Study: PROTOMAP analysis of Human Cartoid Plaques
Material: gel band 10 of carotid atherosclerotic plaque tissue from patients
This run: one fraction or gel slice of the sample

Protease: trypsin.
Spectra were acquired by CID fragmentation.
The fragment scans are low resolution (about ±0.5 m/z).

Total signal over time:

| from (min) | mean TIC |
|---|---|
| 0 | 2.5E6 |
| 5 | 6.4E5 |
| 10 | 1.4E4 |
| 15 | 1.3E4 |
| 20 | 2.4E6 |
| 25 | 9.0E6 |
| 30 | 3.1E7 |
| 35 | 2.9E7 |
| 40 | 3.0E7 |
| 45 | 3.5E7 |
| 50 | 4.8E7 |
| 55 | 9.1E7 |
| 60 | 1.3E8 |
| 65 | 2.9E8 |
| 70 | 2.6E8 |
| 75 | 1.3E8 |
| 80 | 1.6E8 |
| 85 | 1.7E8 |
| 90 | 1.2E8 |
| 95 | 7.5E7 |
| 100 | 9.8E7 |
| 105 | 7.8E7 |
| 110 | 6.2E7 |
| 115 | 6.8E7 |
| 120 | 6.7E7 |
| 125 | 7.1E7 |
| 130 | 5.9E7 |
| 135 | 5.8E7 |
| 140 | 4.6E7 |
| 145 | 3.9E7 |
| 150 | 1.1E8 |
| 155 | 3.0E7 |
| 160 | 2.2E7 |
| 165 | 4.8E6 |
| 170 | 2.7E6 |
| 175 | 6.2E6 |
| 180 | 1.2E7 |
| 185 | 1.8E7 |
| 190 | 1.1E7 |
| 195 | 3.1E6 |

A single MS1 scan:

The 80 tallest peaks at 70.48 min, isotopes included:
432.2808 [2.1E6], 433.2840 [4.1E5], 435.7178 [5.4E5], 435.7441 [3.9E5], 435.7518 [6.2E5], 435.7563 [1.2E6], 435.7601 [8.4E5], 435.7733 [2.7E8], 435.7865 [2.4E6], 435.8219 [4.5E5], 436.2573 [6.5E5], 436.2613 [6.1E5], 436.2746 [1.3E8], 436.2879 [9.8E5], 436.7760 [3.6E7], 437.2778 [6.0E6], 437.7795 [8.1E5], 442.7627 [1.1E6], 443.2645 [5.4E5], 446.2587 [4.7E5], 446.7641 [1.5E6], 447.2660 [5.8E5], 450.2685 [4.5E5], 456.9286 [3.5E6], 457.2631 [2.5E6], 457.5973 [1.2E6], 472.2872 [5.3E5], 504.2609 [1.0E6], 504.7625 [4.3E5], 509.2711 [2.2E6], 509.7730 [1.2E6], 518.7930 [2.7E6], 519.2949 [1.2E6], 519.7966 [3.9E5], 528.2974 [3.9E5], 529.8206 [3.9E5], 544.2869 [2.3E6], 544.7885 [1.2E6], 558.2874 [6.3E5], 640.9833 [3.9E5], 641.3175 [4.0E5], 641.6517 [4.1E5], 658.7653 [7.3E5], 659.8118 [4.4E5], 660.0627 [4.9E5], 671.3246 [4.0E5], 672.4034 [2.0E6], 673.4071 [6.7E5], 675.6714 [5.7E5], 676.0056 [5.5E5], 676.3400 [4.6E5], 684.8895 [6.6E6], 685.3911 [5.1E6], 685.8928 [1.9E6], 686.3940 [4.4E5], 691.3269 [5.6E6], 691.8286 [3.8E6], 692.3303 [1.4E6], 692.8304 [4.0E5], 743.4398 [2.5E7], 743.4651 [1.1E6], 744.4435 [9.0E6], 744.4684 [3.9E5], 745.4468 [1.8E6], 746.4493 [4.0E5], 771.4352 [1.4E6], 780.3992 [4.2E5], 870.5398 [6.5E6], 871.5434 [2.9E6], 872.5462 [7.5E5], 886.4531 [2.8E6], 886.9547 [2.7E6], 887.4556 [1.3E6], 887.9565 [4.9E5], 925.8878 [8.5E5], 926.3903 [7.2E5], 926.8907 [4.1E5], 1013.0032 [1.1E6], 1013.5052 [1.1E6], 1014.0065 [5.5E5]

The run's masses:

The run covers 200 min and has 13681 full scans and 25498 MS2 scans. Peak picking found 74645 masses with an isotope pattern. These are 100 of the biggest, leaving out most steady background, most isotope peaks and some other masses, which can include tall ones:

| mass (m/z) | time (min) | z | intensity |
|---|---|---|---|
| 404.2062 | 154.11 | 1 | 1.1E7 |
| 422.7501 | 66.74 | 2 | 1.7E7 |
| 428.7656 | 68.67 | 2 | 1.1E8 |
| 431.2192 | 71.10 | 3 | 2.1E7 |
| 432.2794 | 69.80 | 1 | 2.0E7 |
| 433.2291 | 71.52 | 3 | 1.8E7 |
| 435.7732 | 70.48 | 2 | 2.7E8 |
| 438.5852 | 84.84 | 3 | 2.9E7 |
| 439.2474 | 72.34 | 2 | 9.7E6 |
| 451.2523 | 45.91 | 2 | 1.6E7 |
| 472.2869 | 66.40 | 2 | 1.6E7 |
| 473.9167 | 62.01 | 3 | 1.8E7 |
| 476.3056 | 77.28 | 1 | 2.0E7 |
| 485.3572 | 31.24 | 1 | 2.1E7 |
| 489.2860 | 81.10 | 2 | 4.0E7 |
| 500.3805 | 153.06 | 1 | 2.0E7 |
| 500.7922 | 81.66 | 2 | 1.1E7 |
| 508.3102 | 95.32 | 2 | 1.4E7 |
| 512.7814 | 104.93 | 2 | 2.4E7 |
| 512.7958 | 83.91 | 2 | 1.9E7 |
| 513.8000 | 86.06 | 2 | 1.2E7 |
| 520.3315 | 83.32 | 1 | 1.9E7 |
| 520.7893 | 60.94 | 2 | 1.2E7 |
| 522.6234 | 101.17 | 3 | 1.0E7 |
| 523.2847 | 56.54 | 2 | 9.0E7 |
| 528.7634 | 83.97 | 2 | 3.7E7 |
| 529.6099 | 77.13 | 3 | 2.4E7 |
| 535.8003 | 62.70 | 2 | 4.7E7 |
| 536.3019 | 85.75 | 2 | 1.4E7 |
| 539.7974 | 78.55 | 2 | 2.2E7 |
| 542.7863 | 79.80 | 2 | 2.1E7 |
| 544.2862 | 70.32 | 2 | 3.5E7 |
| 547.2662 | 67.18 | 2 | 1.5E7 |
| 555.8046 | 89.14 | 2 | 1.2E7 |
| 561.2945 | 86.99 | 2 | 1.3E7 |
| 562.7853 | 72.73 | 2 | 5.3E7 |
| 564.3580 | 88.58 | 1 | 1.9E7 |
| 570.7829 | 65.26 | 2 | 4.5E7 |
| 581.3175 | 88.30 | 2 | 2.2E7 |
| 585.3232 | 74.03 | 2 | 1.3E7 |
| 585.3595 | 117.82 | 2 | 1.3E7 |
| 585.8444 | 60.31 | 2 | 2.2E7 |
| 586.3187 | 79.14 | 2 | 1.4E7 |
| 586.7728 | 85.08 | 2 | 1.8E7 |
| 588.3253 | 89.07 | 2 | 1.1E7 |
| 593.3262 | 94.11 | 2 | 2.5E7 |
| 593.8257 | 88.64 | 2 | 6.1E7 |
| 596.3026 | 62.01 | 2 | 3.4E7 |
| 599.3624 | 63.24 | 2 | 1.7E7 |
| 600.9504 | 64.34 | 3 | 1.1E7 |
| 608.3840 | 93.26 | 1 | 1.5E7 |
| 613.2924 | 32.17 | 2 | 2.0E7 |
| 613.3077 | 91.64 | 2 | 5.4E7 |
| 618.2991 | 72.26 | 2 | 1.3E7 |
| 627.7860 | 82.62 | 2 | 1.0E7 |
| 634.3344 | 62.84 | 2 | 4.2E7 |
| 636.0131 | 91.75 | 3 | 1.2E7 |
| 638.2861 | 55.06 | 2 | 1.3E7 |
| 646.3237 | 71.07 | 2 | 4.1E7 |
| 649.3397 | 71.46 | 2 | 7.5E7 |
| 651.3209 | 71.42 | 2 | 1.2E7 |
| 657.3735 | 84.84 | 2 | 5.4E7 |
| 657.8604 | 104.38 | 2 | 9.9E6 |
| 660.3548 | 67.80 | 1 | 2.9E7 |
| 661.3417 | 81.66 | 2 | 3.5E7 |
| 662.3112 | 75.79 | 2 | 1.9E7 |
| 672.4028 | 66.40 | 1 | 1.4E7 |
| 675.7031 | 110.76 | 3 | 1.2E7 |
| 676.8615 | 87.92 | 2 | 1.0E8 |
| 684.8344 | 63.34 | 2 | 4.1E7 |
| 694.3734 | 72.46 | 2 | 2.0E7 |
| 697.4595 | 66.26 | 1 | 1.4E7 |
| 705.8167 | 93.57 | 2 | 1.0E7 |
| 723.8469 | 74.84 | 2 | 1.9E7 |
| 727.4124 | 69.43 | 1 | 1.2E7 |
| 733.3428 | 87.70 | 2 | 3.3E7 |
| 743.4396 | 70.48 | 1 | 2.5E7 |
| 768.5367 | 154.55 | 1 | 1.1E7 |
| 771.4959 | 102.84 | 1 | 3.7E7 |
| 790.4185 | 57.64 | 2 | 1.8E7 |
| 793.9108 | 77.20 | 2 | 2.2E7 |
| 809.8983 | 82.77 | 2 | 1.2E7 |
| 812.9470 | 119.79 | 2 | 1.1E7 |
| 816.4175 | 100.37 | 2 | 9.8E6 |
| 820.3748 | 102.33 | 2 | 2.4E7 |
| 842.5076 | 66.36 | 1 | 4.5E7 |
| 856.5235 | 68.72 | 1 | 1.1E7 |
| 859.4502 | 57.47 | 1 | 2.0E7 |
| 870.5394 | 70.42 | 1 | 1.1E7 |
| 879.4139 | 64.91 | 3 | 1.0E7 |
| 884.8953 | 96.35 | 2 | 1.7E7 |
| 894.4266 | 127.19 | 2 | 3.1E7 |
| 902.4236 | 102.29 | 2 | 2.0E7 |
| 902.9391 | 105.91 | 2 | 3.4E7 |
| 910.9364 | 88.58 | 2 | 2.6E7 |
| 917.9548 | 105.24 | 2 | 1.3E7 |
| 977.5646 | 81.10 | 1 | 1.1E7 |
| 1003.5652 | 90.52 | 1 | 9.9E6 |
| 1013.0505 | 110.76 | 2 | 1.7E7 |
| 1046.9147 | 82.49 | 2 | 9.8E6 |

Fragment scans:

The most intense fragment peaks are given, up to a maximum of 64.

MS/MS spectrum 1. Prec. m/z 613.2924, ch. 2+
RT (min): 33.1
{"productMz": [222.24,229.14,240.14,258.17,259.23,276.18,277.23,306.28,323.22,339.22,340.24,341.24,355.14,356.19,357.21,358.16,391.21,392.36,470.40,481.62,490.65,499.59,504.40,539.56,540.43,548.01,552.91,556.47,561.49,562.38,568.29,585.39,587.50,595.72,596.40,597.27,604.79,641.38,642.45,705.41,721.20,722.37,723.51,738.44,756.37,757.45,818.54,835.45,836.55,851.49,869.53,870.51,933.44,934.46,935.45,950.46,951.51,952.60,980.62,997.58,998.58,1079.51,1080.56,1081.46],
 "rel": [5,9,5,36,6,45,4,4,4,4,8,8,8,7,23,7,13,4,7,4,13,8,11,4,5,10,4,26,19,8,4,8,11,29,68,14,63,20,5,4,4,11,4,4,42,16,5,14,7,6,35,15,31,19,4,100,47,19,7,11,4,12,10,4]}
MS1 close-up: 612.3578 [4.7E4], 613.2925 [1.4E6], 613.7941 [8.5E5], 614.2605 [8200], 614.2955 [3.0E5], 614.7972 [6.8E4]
Annotation: y2 at 276.18 | y3 at 391.21 | y4 at 504.40 | y5 at 641.38 | y6 at 756.37 | y7 at 869.53 | y8 at 997.58 | y9++ at 556.47 | b2 at 229.14 | b3 at 357.21 | b4 at 470.40 | b5 at 585.39 | b6 at 722.37 | b7 at 835.45 | b8 at 950.46 | b9 at 1079.51 | y2-H2O at 258.17 | y6-H2O at 738.44 | y7-H2O at 851.49 | b3-H2O at 339.22 | b3-NH3 at 340.24 | b5-NH3 at 568.29 | b6-NH3 at 705.41 | b7-NH3 at 818.54 | b8-NH3 at 933.44 | b3 isotope at 358.16 | y3 isotope at 392.36 | y5 isotope at 642.45 | b6 isotope at 723.51 | y6 isotope at 757.45 | b7 isotope at 836.55 | y7 isotope at 870.51 | b8-NH3 isotope at 934.46 | b8 isotope at 951.51 | y8 isotope at 998.58 | b9 isotope at 1080.56
Candidates, best first:
1. NNQIDHIDEK - 0.99
From: Lumican (LUM, P51884)

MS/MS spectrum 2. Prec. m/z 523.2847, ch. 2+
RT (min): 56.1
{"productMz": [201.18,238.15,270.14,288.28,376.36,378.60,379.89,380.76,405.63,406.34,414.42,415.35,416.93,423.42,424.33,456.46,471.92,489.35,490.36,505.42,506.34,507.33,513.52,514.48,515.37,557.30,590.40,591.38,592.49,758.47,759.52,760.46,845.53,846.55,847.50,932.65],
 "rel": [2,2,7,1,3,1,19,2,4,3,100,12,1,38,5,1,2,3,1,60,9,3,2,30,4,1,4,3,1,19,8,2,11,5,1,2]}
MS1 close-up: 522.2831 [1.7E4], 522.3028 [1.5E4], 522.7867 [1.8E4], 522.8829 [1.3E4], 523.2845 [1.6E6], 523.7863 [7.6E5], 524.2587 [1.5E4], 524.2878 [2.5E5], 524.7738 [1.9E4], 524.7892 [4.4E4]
Annotation: y3 at 376.36 | y4 at 489.35 | y5 at 590.40 | y7 at 758.47 | y7++ at 379.89 | y8 at 845.53 | y8++ at 423.42 | b2 at 201.18 | y8-H2O++ at 414.42 | b3-H2O at 270.14 | precursor-H2O++ at 514.48 | y4 isotope at 490.36 | y7 isotope at 759.52 | y8 isotope at 846.55
Candidates, best first:
1. LSSPATLNSR - 0.99
From: Trypsin (P00761, Sus scrofa), a common contaminant

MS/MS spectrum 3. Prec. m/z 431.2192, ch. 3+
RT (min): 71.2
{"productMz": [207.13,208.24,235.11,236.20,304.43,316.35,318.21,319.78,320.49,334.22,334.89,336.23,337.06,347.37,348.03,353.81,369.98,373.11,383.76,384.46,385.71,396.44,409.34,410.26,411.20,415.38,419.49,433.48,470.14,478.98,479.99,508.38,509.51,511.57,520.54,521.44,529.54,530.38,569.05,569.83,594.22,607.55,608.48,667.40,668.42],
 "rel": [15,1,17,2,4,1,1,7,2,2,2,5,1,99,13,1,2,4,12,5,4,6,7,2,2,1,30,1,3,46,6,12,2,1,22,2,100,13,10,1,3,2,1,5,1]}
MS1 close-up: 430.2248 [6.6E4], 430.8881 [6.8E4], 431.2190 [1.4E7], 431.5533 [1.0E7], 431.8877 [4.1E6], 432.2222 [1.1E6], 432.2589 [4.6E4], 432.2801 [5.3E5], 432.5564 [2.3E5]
Annotation: y3 at 409.34 | y4 at 508.38 | y5 at 607.55 | y5++ at 304.43 | y6++ at 373.11 | y8++ at 478.98 | y8+++ at 319.78 | y9++ at 529.54 | b2 at 235.11 | b3 at 336.23 | y9-H2O++ at 520.54 | b6-H2O at 667.40 | b7-H2O++ at 383.76 | a2 at 207.13 | y3 isotope at 410.26 | y4 isotope at 509.51 | b6-H2O isotope at 668.42
Candidates, best first:
1. SFTPDHVVYAR - 0.99
From: Caveolae-associated protein 1 (CAVIN1, Q6NZI2)

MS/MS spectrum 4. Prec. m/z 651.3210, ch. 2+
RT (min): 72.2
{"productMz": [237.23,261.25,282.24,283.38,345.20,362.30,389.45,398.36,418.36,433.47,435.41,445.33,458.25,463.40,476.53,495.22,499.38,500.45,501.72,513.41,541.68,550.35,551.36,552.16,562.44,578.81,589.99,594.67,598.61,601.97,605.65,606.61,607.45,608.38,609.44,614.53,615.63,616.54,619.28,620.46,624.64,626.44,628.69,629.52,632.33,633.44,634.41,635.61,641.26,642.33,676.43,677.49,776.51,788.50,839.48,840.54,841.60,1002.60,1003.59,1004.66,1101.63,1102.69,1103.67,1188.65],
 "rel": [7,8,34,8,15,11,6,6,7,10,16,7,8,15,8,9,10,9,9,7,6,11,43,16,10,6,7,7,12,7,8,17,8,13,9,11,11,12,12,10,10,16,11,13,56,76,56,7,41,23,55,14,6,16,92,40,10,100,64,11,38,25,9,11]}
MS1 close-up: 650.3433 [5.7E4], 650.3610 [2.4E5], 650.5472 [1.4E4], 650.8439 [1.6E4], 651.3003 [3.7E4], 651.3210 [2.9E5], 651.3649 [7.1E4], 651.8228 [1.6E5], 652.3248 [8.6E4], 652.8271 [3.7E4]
Annotation: y3 at 261.25 | y4 at 362.30 | y5 at 433.47 | y6 at 562.44 | y7 at 676.43 | y8 at 839.48 | y9 at 1002.60 | y10 at 1101.63 | y10++ at 551.36 | y11 at 1188.65 | b4 at 463.40 | b5 at 626.44 | y4-NH3 at 345.20 | b4-H2O at 445.33 | b5-H2O at 608.38 | a4 at 435.41 | y7 isotope at 677.49 | y8 isotope at 840.54 | y9 isotope at 1003.59 | y10 isotope at 1102.69
Candidates, best first:
1. ISVYYNEATGGK - 0.99
From: Tubulin beta chain (TUBB, P07437)

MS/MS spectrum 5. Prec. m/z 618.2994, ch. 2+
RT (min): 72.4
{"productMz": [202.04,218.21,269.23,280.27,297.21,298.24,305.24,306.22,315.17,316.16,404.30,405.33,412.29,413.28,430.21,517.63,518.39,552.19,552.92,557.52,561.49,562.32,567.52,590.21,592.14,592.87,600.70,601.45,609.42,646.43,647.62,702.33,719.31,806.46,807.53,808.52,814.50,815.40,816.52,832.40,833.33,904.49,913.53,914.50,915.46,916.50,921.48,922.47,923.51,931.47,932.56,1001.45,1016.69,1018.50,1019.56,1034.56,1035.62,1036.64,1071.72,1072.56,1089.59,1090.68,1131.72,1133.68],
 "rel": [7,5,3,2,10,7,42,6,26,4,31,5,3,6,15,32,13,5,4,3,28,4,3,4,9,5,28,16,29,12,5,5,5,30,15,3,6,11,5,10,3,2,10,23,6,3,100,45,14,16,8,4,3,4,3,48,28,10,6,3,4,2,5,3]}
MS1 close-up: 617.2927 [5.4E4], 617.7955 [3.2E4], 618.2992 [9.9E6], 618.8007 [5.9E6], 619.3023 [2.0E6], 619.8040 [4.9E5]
Annotation: y2 at 218.21 | y3 at 305.24 | y4 at 404.30 | y6 at 646.43 | y7 at 806.46 | y8 at 921.48 | y9 at 1034.56 | y9++ at 517.63 | y10++ at 561.49 | b2 at 202.04 | b3 at 315.17 | b4 at 430.21 | b5 at 590.21 | b6 at 719.31 | b7 at 832.40 | b8 at 931.47 | b9 at 1018.50 | b10 at 1089.59 | y8-NH3 at 904.49 | b3-H2O at 297.21 | b4-H2O at 412.29 | b4-NH3 at 413.28 | b6-NH3 at 702.33 | b7-H2O at 814.50 | b7-NH3 at 815.40 | b8-H2O at 913.53 | b8-NH3 at 914.50 | b9-NH3 at 1001.45 | precursor-H2O++ at 609.42 | y4 isotope at 405.33 | y6 isotope at 647.62 | y7 isotope at 807.53 | b7-NH3 isotope at 816.52 | b7 isotope at 833.33 | b8-NH3 isotope at 915.46 | y8 isotope at 922.47 | b8 isotope at 932.56 | b9 isotope at 1019.56 | y9 isotope at 1035.62 | b10 isotope at 1090.68
Candidates, best first:
1. NSLDC[+57.0215]EIVSAK - 0.99
From: Adenylyl cyclase-associated protein 1 (CAP1, Q01518)

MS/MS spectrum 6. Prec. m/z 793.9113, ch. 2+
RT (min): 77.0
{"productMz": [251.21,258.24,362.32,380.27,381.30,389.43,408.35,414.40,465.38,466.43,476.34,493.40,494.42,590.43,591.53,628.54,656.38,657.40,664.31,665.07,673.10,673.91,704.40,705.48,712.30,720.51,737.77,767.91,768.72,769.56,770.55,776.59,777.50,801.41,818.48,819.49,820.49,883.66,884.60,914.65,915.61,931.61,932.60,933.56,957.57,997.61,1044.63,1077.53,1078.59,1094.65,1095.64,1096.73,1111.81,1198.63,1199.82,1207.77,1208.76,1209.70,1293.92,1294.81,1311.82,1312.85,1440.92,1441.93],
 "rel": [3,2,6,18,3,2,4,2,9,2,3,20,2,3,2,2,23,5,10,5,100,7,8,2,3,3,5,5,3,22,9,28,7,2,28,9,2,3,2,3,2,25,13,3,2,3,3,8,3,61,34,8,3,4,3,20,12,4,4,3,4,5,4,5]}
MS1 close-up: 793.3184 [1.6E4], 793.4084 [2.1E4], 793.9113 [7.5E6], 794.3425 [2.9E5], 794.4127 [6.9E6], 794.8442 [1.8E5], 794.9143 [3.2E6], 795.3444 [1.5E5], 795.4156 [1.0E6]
Annotation: y3 at 389.43 | y4 at 476.34 | y5 at 590.43 | y6 at 704.40 | y7 at 818.48 | y8 at 931.61 | y9 at 1094.65 | y10 at 1207.77 | y11++ at 673.10 | b3 at 380.27 | b4 at 493.40 | b5 at 656.38 | b6 at 769.56 | b7 at 883.66 | b8 at 997.61 | b10 at 1198.63 | b11 at 1311.82 | b12 at 1440.92 | y2-H2O at 258.24 | y7-NH3 at 801.41 | y8-NH3 at 914.65 | y9-NH3 at 1077.53 | b3-H2O at 362.32 | a4 at 465.38 | a5 at 628.54 | b3 isotope at 381.30 | b4 isotope at 494.42 | b5 isotope at 657.40 | y6 isotope at 705.48 | b6 isotope at 770.55 | y7 isotope at 819.49 | y8 isotope at 932.60 | y9-NH3 isotope at 1078.59 | y9 isotope at 1095.64 | b10 isotope at 1199.82 | y10 isotope at 1208.76 | b12 isotope at 1441.93
Candidates, best first:
1. LEHLYLNNNSIEK - 0.99
From: Prolargin (PRELP, P51888)

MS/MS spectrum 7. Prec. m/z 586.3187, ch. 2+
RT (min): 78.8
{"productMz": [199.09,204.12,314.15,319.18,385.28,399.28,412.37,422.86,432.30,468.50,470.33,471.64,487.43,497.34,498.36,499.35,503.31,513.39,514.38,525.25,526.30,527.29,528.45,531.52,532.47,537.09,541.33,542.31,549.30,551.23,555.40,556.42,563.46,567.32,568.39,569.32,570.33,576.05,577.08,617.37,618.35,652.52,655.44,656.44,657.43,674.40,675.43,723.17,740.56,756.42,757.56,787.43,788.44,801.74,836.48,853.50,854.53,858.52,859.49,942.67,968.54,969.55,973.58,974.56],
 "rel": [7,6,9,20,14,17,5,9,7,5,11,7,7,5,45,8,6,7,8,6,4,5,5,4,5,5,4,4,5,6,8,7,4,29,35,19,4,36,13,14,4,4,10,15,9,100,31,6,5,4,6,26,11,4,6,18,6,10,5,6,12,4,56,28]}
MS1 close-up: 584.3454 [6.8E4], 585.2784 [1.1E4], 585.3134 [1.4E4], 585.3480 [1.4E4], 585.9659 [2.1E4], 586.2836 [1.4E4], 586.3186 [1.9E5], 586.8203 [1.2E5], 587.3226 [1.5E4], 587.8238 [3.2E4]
Annotation: y2 at 204.12 | y3 at 319.18 | y4 at 432.30 | y5 at 503.31 | y6 at 617.37 | y7 at 674.40 | y8 at 787.43 | y9 at 858.52 | y10 at 973.58 | y10++ at 487.43 | b2 at 199.09 | b3 at 314.15 | b4 at 385.28 | b5 at 498.36 | b6 at 555.40 | b8 at 740.56 | b9 at 853.50 | b10 at 968.54 | y7-H2O at 656.44 | b9-NH3 at 836.48 | a5 at 470.33 | b5 isotope at 499.35 | y6 isotope at 618.35 | y7 isotope at 675.43 | y8 isotope at 788.44 | b9 isotope at 854.53 | y9 isotope at 859.49 | b10 isotope at 969.55 | y10 isotope at 974.56
Candidates, best first:
1. VVDALGNAIDGK - 0.99
From: ATP synthase F(1) complex subunit alpha, mitochondrial (ATP5F1A, P25705)

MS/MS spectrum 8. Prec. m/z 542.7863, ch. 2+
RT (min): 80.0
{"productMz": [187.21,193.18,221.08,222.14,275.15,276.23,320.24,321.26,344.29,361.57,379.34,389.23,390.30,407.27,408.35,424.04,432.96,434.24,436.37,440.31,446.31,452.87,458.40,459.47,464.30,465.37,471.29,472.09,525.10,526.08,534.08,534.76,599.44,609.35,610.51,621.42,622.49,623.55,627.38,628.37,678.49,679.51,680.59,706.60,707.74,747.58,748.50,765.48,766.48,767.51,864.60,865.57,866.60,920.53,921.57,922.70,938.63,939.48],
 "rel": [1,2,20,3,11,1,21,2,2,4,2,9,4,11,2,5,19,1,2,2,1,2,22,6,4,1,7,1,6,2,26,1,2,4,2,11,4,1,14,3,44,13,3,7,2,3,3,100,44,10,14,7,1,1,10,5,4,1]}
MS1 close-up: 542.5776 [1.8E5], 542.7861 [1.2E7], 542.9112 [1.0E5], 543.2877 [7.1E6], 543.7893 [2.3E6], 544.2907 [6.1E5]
Annotation: y4 at 458.40 | y5 at 621.42 | y6 at 678.49 | y7 at 765.48 | y8 at 864.60 | y8++ at 432.96 | y9 at 921.57 | b2 at 221.08 | b3 at 320.24 | b4 at 407.27 | b5 at 464.30 | b6 at 627.38 | b9 at 938.63 | y3-NH3 at 344.29 | y4-H2O at 440.31 | y7-H2O at 747.58 | b4-H2O at 389.23 | b5-H2O at 446.31 | b6-H2O at 609.35 | b9-H2O at 920.53 | a4 at 379.34 | precursor-H2O++ at 534.08 | b4 isotope at 408.35 | y4 isotope at 459.47 | b5 isotope at 465.37 | b6-H2O isotope at 610.51 | y5 isotope at 622.49 | b6 isotope at 628.37 | y6 isotope at 679.51 | y7 isotope at 766.48 | y8 isotope at 865.57 | y9 isotope at 922.70 | b9 isotope at 939.48
Candidates, best first:
1. YGVSGYPTLK - 0.99
From: Protein disulfide-isomerase A3 (PDIA3, P30101)

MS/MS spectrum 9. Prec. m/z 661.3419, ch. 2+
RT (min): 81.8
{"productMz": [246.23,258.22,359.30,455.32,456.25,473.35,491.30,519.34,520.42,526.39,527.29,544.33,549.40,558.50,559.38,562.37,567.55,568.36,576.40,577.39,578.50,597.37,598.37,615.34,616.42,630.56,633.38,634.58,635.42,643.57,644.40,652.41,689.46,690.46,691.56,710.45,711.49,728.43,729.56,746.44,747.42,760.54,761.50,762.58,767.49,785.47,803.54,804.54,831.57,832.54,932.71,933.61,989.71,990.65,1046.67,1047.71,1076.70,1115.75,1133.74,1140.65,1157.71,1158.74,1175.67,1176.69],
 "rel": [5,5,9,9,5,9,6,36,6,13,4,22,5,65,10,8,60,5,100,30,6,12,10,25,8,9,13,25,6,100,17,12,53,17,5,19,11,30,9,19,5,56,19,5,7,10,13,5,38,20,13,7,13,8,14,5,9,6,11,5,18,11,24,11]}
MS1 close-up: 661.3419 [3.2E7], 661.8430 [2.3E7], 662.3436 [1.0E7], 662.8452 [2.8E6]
Annotation: y2 at 246.23 | y3 at 359.30 | y4 at 519.34 | y5 at 576.40 | y6 at 689.46 | y7 at 760.54 | y8 at 831.57 | y9 at 932.71 | y10 at 989.71 | y11 at 1046.67 | y12 at 1133.74 | y12++ at 567.55 | b6 at 491.30 | b7 at 562.37 | b8 at 633.38 | b9 at 746.44 | b10 at 803.54 | b12 at 1076.70 | b13 at 1175.67 | y12-H2O at 1115.75 | b3-H2O at 258.22 | b6-H2O at 473.35 | b7-H2O at 544.33 | b8-H2O at 615.34 | b9-H2O at 728.43 | b10-H2O at 785.47 | b13-H2O at 1157.71 | y12-H2O++ or y5-H2O at 558.50 | precursor-H2O++ at 652.41 | y4 isotope at 520.42 | y5 isotope at 577.39 | b8-H2O isotope at 616.42 | y6 isotope at 690.46 | b9-H2O isotope at 729.56 | b9 isotope at 747.42 | y7 isotope at 761.50 | b10 isotope at 804.54 | y8 isotope at 832.54 | y9 isotope at 933.61 | y10 isotope at 990.65 | y11 isotope at 1047.71 | b13-H2O isotope at 1158.74 | b13 isotope at 1176.69
Candidates, best first:
1. STSGGTAALGC[+57.0215]LVK - 0.99
From: Immunoglobulin gamma-1 heavy chain (P0DOX5) (or a close relative)

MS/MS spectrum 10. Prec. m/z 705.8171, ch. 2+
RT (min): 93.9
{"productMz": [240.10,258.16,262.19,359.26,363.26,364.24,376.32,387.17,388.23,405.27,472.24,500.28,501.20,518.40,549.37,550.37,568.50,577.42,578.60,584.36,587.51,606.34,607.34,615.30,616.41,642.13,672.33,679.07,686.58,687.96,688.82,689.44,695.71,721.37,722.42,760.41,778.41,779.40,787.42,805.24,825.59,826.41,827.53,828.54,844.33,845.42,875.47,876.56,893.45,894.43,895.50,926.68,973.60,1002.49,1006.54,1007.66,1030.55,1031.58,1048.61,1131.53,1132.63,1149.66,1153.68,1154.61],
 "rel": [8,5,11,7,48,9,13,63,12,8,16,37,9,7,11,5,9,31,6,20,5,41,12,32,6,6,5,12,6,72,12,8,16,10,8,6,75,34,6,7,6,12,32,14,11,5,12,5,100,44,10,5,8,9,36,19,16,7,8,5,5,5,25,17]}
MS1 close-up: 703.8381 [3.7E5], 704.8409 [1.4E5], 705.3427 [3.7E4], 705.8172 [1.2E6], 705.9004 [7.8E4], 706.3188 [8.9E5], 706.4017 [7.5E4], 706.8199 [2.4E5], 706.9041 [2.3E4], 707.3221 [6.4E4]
Annotation: y2 at 262.19 | y3 at 363.26 | y4 at 549.37 | y5 at 606.34 | y6 at 721.37 | y7 at 778.41 | y8 at 893.45 | y9 at 1006.54 | y10 at 1153.68 | y10++ at 577.42 | b2 at 258.16 | b3 at 405.27 | b4 at 518.40 | b9 at 1048.61 | b10 at 1149.66 | y7-H2O at 760.41 | y8-H2O at 875.47 | y10-H2O++ at 568.50 | b2-H2O at 240.10 | b3-H2O at 387.17 | b4-H2O at 500.28 | b5-H2O at 615.30 | b6-H2O at 672.33 | b7-H2O at 787.42 | b8-H2O at 844.33 | b9-H2O at 1030.55 | b10-H2O at 1131.53 | b10-NH3 at 1132.63 | y3 isotope at 364.24 | y4 isotope at 550.37 | y5 isotope at 607.34 | y7 isotope at 779.40 | y8-H2O isotope at 876.56 | y8 isotope at 894.43 | y9 isotope at 1007.66 | y10 isotope at 1154.61
Candidates, best first:
1. EQFLDGDGWTSR - 0.99
From: Calreticulin (CALR, P27797)

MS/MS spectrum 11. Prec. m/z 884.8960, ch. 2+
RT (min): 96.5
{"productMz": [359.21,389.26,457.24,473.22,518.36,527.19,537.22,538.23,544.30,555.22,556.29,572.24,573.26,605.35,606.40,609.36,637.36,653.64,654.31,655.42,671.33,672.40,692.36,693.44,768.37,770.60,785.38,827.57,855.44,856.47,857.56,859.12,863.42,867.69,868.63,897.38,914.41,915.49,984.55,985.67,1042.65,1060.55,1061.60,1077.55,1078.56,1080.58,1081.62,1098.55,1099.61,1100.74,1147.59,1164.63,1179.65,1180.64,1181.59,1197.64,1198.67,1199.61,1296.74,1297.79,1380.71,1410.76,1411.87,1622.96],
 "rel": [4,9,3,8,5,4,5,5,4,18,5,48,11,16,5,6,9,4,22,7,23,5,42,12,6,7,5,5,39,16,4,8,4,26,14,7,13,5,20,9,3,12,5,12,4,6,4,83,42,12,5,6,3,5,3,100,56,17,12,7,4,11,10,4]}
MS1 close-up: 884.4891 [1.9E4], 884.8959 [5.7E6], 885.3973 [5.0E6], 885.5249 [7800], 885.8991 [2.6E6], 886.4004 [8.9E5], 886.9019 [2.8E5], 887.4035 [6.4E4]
Annotation: y3 at 389.26 | y4 at 518.36 | y5 at 605.35 | y6 at 692.36 | y7 at 855.44 | y8 at 984.55 | y9 at 1098.55 | y10 at 1197.64 | y11 at 1296.74 | y12 at 1410.76 | y13++ at 770.60 | y14++ at 827.57 | b3 at 359.21 | b4 at 473.22 | b5 at 572.24 | b6 at 671.33 | b7 at 785.38 | b8 at 914.41 | b9 at 1077.55 | b10 at 1164.63 | b12 at 1380.71 | y9-H2O at 1080.58 | y10-H2O at 1179.65 | y10-NH3 at 1180.64 | b5-NH3 at 555.22 | b6-NH3 at 654.31 | b7-NH3 at 768.37 | b8-NH3 at 897.38 | b9-NH3 at 1060.55 | b10-NH3 at 1147.59 | a5 at 544.30 | b5-NH3 isotope at 556.29 | b5 isotope at 573.26 | y5 isotope at 606.40 | b6-NH3 isotope at 655.42 | b6 isotope at 672.40 | y6 isotope at 693.44 | y7 isotope at 856.47 | b8 isotope at 915.49 | y8 isotope at 985.67 | b9-NH3 isotope at 1061.60 | b9 isotope at 1078.56 | y9-H2O isotope at 1081.62 | y9 isotope at 1099.61 | y10-NH3 isotope at 1181.59 | y10 isotope at 1198.67 | y11 isotope at 1297.79 | y12 isotope at 1411.87
Candidates, best first:
1. DNENVVNEYSSELEK - 0.99
From: Fibrinogen beta chain (FGB, P02675)

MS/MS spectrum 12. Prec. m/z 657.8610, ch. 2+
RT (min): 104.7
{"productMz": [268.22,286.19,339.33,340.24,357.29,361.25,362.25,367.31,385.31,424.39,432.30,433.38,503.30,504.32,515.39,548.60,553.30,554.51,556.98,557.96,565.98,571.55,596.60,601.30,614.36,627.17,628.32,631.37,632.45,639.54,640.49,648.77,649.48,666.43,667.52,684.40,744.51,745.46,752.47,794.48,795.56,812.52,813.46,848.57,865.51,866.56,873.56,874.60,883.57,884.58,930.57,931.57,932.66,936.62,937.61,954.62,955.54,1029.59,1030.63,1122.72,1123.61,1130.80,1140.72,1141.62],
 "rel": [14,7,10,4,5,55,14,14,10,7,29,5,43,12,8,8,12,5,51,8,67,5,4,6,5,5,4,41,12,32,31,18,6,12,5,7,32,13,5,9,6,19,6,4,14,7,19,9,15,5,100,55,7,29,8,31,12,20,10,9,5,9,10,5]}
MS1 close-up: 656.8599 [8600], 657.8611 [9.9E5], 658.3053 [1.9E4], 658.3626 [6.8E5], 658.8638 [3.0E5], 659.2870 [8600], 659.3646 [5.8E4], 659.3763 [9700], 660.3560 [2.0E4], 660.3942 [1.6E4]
Annotation: y2 at 361.25 | y3 at 432.30 | y4 at 503.30 | y5 at 631.37 | y6 at 744.51 | y7 at 873.56 | y8 at 930.57 | y9 at 1029.59 | y9++ at 515.39 | y10 at 1130.80 | y10++ at 565.98 | y11++ at 601.30 | b3 at 286.19 | b4 at 385.31 | b7 at 684.40 | b8 at 812.52 | b9 at 883.57 | b10 at 954.62 | b11 at 1140.72 | y5-NH3 at 614.36 | y10-H2O++ at 556.98 | b3-H2O at 268.22 | b4-H2O at 367.31 | b5-H2O at 424.39 | b6-H2O at 553.30 | b7-H2O at 666.43 | b8-H2O at 794.48 | b9-H2O at 865.51 | b10-H2O at 936.62 | b11-H2O at 1122.72 | a4 at 357.29 | precursor-H2O++ at 648.77 | y2 isotope at 362.25 | y3 isotope at 433.38 | y4 isotope at 504.32 | y5 isotope at 632.45 | b7-H2O isotope at 667.52 | y6 isotope at 745.46 | b8 isotope at 813.46 | y7 isotope at 874.60 | b9 isotope at 884.58 | y8 isotope at 931.57 | b10 isotope at 955.54 | y9 isotope at 1030.63 | b11 isotope at 1141.62
Candidates, best first:
1. LATVGELQAAWR - 0.99
From: Versican core protein (VCAN, P13611)

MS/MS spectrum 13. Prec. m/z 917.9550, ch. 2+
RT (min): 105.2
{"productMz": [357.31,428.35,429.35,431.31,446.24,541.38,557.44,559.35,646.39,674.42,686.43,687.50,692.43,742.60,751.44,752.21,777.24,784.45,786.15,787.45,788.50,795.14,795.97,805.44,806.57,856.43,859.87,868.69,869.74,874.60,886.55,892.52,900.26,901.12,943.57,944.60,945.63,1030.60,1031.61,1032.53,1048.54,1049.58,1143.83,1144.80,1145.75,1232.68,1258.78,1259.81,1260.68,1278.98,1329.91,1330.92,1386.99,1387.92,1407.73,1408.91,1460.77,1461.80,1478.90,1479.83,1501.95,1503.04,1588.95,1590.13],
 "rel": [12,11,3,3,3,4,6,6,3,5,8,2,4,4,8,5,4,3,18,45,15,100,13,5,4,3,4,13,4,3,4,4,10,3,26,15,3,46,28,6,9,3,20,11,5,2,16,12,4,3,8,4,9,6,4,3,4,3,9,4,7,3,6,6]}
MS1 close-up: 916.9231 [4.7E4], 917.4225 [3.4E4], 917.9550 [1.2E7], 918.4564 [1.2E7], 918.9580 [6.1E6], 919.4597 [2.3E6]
Annotation: y3 at 357.31 | y4 at 428.35 | y5 at 557.44 | y6 at 686.43 | y8 at 886.55 | y9 at 943.57 | y10 at 1030.60 | y11 at 1143.83 | y12 at 1258.78 | y13 at 1329.91 | y15 at 1501.95 | y15++ at 751.44 | y16 at 1588.95 | y16++ at 795.14 | y17++ at 868.69 | b7 at 692.43 | b8 at 805.44 | b9 at 892.52 | b11 at 1048.54 | b14 at 1407.73 | b15 at 1478.90 | y16-H2O++ at 786.15 | b4-H2O at 431.31 | b6-H2O at 559.35 | b7-H2O at 674.42 | b9-H2O at 874.60 | b15-H2O at 1460.77 | y7 or b8-H2O at 787.45 | y4 isotope at 429.35 | y6 isotope at 687.50 | b8 isotope at 806.57 | y9 isotope at 944.60 | y10 isotope at 1031.61 | b11 isotope at 1049.58 | y11 isotope at 1144.80 | y12 isotope at 1259.81 | y13 isotope at 1330.92 | b14 isotope at 1408.91 | b15 isotope at 1479.83 | y15 isotope at 1503.04 | y16 isotope at 1590.13
Candidates, best first:
1. VFSN[+0.9840]GADLSGVTEEAPLK - 0.95
From: Alpha-1-antitrypsin (SERPINA1, P01009)

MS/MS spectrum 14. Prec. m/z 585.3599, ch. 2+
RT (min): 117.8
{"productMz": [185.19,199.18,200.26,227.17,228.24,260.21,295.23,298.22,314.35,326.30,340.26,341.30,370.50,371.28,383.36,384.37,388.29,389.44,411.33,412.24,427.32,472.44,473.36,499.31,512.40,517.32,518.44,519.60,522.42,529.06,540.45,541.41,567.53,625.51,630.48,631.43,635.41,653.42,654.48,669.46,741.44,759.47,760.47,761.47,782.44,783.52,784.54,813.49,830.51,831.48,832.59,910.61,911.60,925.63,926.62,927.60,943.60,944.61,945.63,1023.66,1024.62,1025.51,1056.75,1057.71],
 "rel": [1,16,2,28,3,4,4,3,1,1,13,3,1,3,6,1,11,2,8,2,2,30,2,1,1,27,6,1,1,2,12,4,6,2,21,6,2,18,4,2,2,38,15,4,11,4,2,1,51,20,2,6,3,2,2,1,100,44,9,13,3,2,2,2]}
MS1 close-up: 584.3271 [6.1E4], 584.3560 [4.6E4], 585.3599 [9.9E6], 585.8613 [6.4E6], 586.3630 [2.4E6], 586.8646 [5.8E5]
Annotation: y2 at 260.21 | y3 at 388.29 | y4 at 517.32 | y5 at 630.48 | y6 at 759.47 | y7 at 830.51 | y8 at 943.60 | y8++ at 472.44 | y9 at 1056.75 | y9++ at 529.06 | b2 at 227.17 | b3 at 340.26 | b4 at 411.33 | b5 at 540.45 | b6 at 653.42 | b7 at 782.44 | b8 at 910.61 | b9 at 1023.66 | y8-NH3 at 926.62 | b6-H2O at 635.41 | a2 at 199.18 | a4 at 383.36 | a6 at 625.51 | y3 isotope at 389.44 | b4 isotope at 412.24 | y4 isotope at 518.44 | b5 isotope at 541.41 | y5 isotope at 631.43 | b6 isotope at 654.48 | y6 isotope at 760.47 | b7 isotope at 783.52 | y7 isotope at 831.48 | b8 isotope at 911.60 | y8-NH3 isotope at 927.60 | y8 isotope at 944.61 | b9 isotope at 1024.62 | y9 isotope at 1057.71
Candidates, best first:
1. ILLAELEQLK - 0.99
From: Vimentin (VIM, P08670)

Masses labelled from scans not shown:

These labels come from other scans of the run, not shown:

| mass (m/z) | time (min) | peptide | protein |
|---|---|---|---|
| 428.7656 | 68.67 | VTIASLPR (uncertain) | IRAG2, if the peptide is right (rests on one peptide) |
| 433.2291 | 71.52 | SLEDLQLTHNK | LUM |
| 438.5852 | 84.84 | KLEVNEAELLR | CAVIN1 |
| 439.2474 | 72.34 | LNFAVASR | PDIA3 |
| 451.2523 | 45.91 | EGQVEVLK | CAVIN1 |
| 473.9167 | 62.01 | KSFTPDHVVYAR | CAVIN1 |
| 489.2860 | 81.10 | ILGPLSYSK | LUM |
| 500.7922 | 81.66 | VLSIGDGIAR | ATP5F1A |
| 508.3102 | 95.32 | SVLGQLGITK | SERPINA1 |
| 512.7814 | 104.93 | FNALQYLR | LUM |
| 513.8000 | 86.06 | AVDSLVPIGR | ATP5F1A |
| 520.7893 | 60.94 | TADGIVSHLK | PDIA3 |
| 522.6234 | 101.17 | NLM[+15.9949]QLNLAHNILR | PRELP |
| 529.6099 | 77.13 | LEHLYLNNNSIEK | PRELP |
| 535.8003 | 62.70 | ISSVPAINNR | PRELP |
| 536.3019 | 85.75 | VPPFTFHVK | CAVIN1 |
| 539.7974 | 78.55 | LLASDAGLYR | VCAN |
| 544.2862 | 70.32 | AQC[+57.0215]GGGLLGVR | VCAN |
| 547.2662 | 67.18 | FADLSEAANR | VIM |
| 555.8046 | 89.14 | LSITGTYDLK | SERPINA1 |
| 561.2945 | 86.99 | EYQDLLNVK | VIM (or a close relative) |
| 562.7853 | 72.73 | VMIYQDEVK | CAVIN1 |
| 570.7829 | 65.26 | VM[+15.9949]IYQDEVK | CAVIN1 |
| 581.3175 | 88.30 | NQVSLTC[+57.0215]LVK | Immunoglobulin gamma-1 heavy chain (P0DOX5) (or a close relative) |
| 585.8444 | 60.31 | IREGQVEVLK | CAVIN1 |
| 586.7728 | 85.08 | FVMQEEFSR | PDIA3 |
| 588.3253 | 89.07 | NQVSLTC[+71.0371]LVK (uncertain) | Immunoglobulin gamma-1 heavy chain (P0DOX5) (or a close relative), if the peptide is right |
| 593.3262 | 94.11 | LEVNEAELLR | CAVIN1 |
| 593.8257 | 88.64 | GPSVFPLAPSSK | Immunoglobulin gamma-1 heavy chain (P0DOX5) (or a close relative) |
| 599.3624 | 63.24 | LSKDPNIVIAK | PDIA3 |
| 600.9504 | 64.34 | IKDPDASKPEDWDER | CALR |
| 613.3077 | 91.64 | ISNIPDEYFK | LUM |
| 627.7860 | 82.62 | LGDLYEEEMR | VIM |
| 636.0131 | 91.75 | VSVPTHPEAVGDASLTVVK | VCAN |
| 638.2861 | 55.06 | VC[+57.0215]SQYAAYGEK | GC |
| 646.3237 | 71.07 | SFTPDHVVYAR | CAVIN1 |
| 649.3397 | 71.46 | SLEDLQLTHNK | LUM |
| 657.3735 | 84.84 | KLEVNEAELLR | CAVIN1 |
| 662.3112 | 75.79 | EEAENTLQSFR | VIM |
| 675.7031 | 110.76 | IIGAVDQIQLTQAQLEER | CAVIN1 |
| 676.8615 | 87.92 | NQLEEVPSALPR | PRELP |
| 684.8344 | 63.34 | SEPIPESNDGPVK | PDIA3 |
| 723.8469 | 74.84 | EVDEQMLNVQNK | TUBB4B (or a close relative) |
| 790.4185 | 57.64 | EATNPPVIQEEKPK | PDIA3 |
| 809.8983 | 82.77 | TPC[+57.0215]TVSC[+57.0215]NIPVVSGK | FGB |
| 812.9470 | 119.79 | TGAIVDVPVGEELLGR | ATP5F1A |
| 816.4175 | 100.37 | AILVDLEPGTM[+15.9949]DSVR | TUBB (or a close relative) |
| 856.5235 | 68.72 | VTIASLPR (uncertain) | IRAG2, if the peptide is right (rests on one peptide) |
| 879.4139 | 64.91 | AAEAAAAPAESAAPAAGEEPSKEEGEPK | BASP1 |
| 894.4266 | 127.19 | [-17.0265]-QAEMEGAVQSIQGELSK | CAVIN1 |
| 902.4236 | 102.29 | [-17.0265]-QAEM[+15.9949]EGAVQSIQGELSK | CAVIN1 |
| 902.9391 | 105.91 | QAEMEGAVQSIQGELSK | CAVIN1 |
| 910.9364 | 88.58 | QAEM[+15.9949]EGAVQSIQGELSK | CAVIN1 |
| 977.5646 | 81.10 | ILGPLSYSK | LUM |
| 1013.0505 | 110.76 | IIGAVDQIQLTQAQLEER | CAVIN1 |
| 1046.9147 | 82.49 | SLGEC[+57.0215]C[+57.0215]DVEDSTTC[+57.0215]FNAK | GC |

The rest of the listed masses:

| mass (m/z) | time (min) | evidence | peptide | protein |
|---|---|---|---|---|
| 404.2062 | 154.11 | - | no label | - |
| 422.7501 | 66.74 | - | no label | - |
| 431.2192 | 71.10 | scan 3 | SFTPDHVVYAR | CAVIN1 |
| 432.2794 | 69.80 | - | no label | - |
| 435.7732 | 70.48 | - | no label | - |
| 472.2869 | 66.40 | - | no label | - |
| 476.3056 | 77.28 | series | likely an ethoxylated polymer, one of a series with steps of C2H4O | - |
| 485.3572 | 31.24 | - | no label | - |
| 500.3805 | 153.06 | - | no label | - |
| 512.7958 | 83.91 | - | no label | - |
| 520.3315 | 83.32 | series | likely an ethoxylated polymer, one of a series with steps of C2H4O | - |
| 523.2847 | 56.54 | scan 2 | LSSPATLNSR | Trypsin (P00761) of Sus scrofa, a contaminant |
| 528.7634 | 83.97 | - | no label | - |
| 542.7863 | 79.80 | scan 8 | YGVSGYPTLK | PDIA3 |
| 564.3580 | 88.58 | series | likely an ethoxylated polymer, one of a series with steps of C2H4O | - |
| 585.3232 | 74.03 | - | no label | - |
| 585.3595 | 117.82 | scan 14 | ILLAELEQLK | VIM |
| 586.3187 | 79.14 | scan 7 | VVDALGNAIDGK | ATP5F1A |
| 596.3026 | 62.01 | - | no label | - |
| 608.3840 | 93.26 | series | likely an ethoxylated polymer, one of a series with steps of C2H4O | - |
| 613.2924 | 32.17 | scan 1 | NNQIDHIDEK | LUM |
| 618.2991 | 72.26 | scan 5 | NSLDC[+57.0215]EIVSAK | CAP1 |
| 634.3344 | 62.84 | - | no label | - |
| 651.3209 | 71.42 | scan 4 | ISVYYNEATGGK | TUBB |
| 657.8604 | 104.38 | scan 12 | LATVGELQAAWR | VCAN |
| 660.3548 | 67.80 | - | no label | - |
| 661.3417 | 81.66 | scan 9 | STSGGTAALGC[+57.0215]LVK | Immunoglobulin gamma-1 heavy chain (P0DOX5) (or a close relative) |
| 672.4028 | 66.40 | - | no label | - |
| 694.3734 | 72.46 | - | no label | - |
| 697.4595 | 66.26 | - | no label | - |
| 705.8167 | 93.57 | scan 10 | EQFLDGDGWTSR | CALR |
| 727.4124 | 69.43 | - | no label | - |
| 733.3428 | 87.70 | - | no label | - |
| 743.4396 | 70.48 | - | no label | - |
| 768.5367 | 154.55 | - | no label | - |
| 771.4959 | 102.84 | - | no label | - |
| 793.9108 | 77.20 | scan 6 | LEHLYLNNNSIEK | PRELP |
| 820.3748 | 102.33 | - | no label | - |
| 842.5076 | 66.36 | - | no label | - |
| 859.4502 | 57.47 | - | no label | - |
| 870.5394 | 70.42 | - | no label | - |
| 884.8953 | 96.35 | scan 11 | DNENVVNEYSSELEK | FGB |
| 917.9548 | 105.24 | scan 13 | VFSN[+0.9840]GADLSGVTEEAPLK | SERPINA1 |
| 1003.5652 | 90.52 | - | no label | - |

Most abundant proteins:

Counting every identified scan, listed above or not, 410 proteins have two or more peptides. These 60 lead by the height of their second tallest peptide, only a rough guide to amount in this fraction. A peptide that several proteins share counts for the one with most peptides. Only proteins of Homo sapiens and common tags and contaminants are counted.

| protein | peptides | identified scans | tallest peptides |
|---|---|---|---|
| Trypsin (P00761, Sus scrofa), a common contaminant | 19 | 72 | 2.1E8 9.0E7 1.1E6 |
| Lumican (LUM, P51884) | 21 | 124 | 7.5E7 6.4E7 5.4E7 |
| Caveolae-associated protein 1 (CAVIN1, Q6NZI2) | 33 | 354 | 5.4E7 5.3E7 4.1E7 |
| Prolargin (PRELP, P51888) | 34 | 163 | 1.0E8 4.7E7 2.4E7 |
| Immunoglobulin gamma-1 heavy chain (P0DOX5) | 19 | 117 | 6.1E7 3.5E7 2.3E7 |
| Protein disulfide-isomerase A3 (PDIA3, P30101) | 37 | 194 | 4.1E7 3.4E7 2.1E7 |
| Versican core protein (VCAN, P13611) | 19 | 78 | 3.5E7 2.2E7 1.2E7 |
| Tubulin alpha-1B chain (TUBA1B, P68363) (or a close relative) | 23 | 84 | 1.8E7 1.6E7 9.4E6 |
| Vimentin (VIM, P08670) | 49 | 225 | 1.9E7 1.5E7 1.5E7 |
| Alpha-1-antitrypsin (SERPINA1, P01009) | 28 | 164 | 1.4E7 1.3E7 1.2E7 |
| Adenylyl cyclase-associated protein 1 (CAP1, Q01518) | 29 | 104 | 1.5E7 1.3E7 1.2E7 |
| Fibrinogen beta chain (FGB, P02675) | 35 | 157 | 1.7E7 1.2E7 8.7E6 |
| ATP synthase F(1) complex subunit alpha, mitochondrial (ATP5F1A, P25705) | 24 | 125 | 1.4E7 1.2E7 1.1E7 |
| Calreticulin (CALR, P27797) | 17 | 67 | 1.1E7 1.0E7 4.6E6 |
| Vitamin D-binding protein (GC, P02774) | 26 | 108 | 1.3E7 9.8E6 9.5E6 |
| Tubulin beta chain (TUBB, P07437) | 4 | 24 | 1.2E7 9.8E6 1.9E5 |
| Keratin, type II cytoskeletal 1 (KRT1, P04264), a common contaminant | 59 | 227 | 1.2E7 9.3E6 7.2E6 |
| Tubulin beta-4B chain (TUBB4B, P68371) | 27 | 166 | 1.9E7 8.8E6 8.6E6 |
| Albumin (ALB, P02768) | 46 | 194 | 8.4E6 7.7E6 7.0E6 |
| Brain acid soluble protein 1 (BASP1, P80723) | 13 | 81 | 1.0E7 7.0E6 6.6E6 |
| Keratin, type I cytoskeletal 10 (KRT10, P13645), a common contaminant | 49 | 118 | 9.6E6 6.4E6 4.9E6 |
| Vitronectin (VTN, P04004) | 14 | 38 | 7.2E6 5.9E6 3.7E6 |
| T-complex protein 1 subunit beta (CCT2, P78371) | 29 | 102 | 7.6E6 5.2E6 3.6E6 |
| Alpha-2-HS-glycoprotein (AHSG, P02765) | 7 | 37 | 9.2E6 4.7E6 2.7E6 |
| Aldehyde dehydrogenase X, mitochondrial (ALDH1B1, P30837) | 11 | 31 | 4.8E6 4.7E6 2.6E6 |
| Serine protease HTRA1 (HTRA1, Q92743) | 15 | 76 | 4.9E6 4.5E6 4.2E6 |
| Beta-2-glycoprotein 1 (APOH, P02749) | 12 | 65 | 4.9E6 4.1E6 3.8E6 |
| Annexin A11 (ANXA11, P50995) | 20 | 54 | 5.7E6 3.9E6 2.9E6 |
| PDZ and LIM domain protein 7 (PDLIM7, Q9NR12) | 13 | 45 | 3.5E6 3.5E6 1.8E6 |
| Fibulin-5 (FBLN5, Q9UBX5) | 14 | 52 | 7.6E6 3.1E6 1.4E6 |
| D-3-phosphoglycerate dehydrogenase (PHGDH, O43175) | 15 | 38 | 3.0E6 2.7E6 2.6E6 |
| Keratin, type I cytoskeletal 9 (KRT9, P35527), a common contaminant | 31 | 78 | 4.9E6 2.3E6 1.8E6 |
| Drebrin-like protein (DBNL, Q9UJU6) | 14 | 38 | 8.2E6 2.3E6 1.4E6 |
| Immunoglobulin heavy constant gamma 2 (IGHG2, P01859) (or a close relative) | 2 | 8 | 5.5E6 2.3E6 |
| UV excision repair protein RAD23 homolog B (RAD23B, P54727) | 11 | 32 | 3.5E6 2.1E6 1.3E6 |
| Actin, alpha skeletal muscle (ACTA1, P68133) (or a close relative) | 4 | 11 | 3.8E6 2.0E6 1.7E6 |
| Keratin, type II cytoskeletal 8 (KRT8, P05787) | 17 | 51 | 2.0E6 1.9E6 1.5E6 |
| Serum amyloid P-component (APCS, P02743) | 5 | 9 | 2.0E6 1.9E6 1.1E6 |
| Aldehyde dehydrogenase, mitochondrial (ALDH2, P05091) | 19 | 41 | 4.3E6 1.8E6 1.5E6 |
| Biglycan (BGN, P21810) | 6 | 19 | 2.6E6 1.8E6 1.1E6 |
| Keratin, type II cytoskeletal 2 epidermal (KRT2, P35908), a common contaminant | 28 | 56 | 1.8E6 1.7E6 1.6E6 |
| Vinculin (VCL, P18206) | 30 | 68 | 2.3E6 1.6E6 1.2E6 |
| Aggrecan core protein (ACAN, P16112) | 9 | 31 | 1.7E6 1.6E6 1.5E6 |
| Actin, cytoplasmic 1 (ACTB, P60709) | 11 | 50 | 3.6E6 1.5E6 1.4E6 |
| Fibromodulin (FMOD, Q06828) | 3 | 8 | 1.9E6 1.5E6 1.1E6 |
| EGF-containing fibulin-like extracellular matrix protein 1 (EFEMP1, Q12805) | 14 | 42 | 2.0E6 1.4E6 1.3E6 |
| Collagen alpha-1(XVIII) chain (COL18A1, P39060) | 10 | 20 | 2.8E6 1.4E6 9.1E5 |
| Y-box-binding protein 3 (YBX3, P16989) | 7 | 17 | 1.9E6 1.4E6 7.6E5 |
| Methanethiol oxidase (SELENBP1, Q13228) | 14 | 30 | 1.4E6 1.3E6 9.3E5 |
| Myosin light polypeptide 6 (MYL6, P60660) | 8 | 12 | 2.0E6 1.3E6 7.8E5 |
| Adenylyl cyclase-associated protein 2 (CAP2, P40123) | 16 | 42 | 1.7E6 1.2E6 1.2E6 |
| Mimecan (OGN, P20774) | 5 | 9 | 1.7E6 1.2E6 4.6E5 |
| UTP--glucose-1-phosphate uridylyltransferase (UGP2, Q16851) | 13 | 41 | 1.4E6 1.1E6 8.3E5 |
| Fibrinogen alpha chain (FGA, P02671) | 17 | 39 | 1.2E6 1.1E6 1.0E6 |
| Leiomodin-1 (LMOD1, P29536) | 12 | 27 | 1.5E6 1.1E6 1.1E6 |
| Latent-transforming growth factor beta-binding protein 2 (LTBP2, Q14767) | 13 | 30 | 1.1E6 1.0E6 5.0E5 |
| Tubulin alpha-4A chain (TUBA4A, P68366) | 2 | 3 | 1.2E6 1.0E6 |
| Filamin-A (FLNA, P21333) | 45 | 66 | 1.1E6 9.7E5 8.3E5 |
| Clusterin (CLU, P10909) | 14 | 30 | 1.1E6 9.7E5 9.3E5 |
| Microtubule-associated protein 4 (MAP4, P27816) | 20 | 31 | 1.1E6 9.6E5 5.3E5 |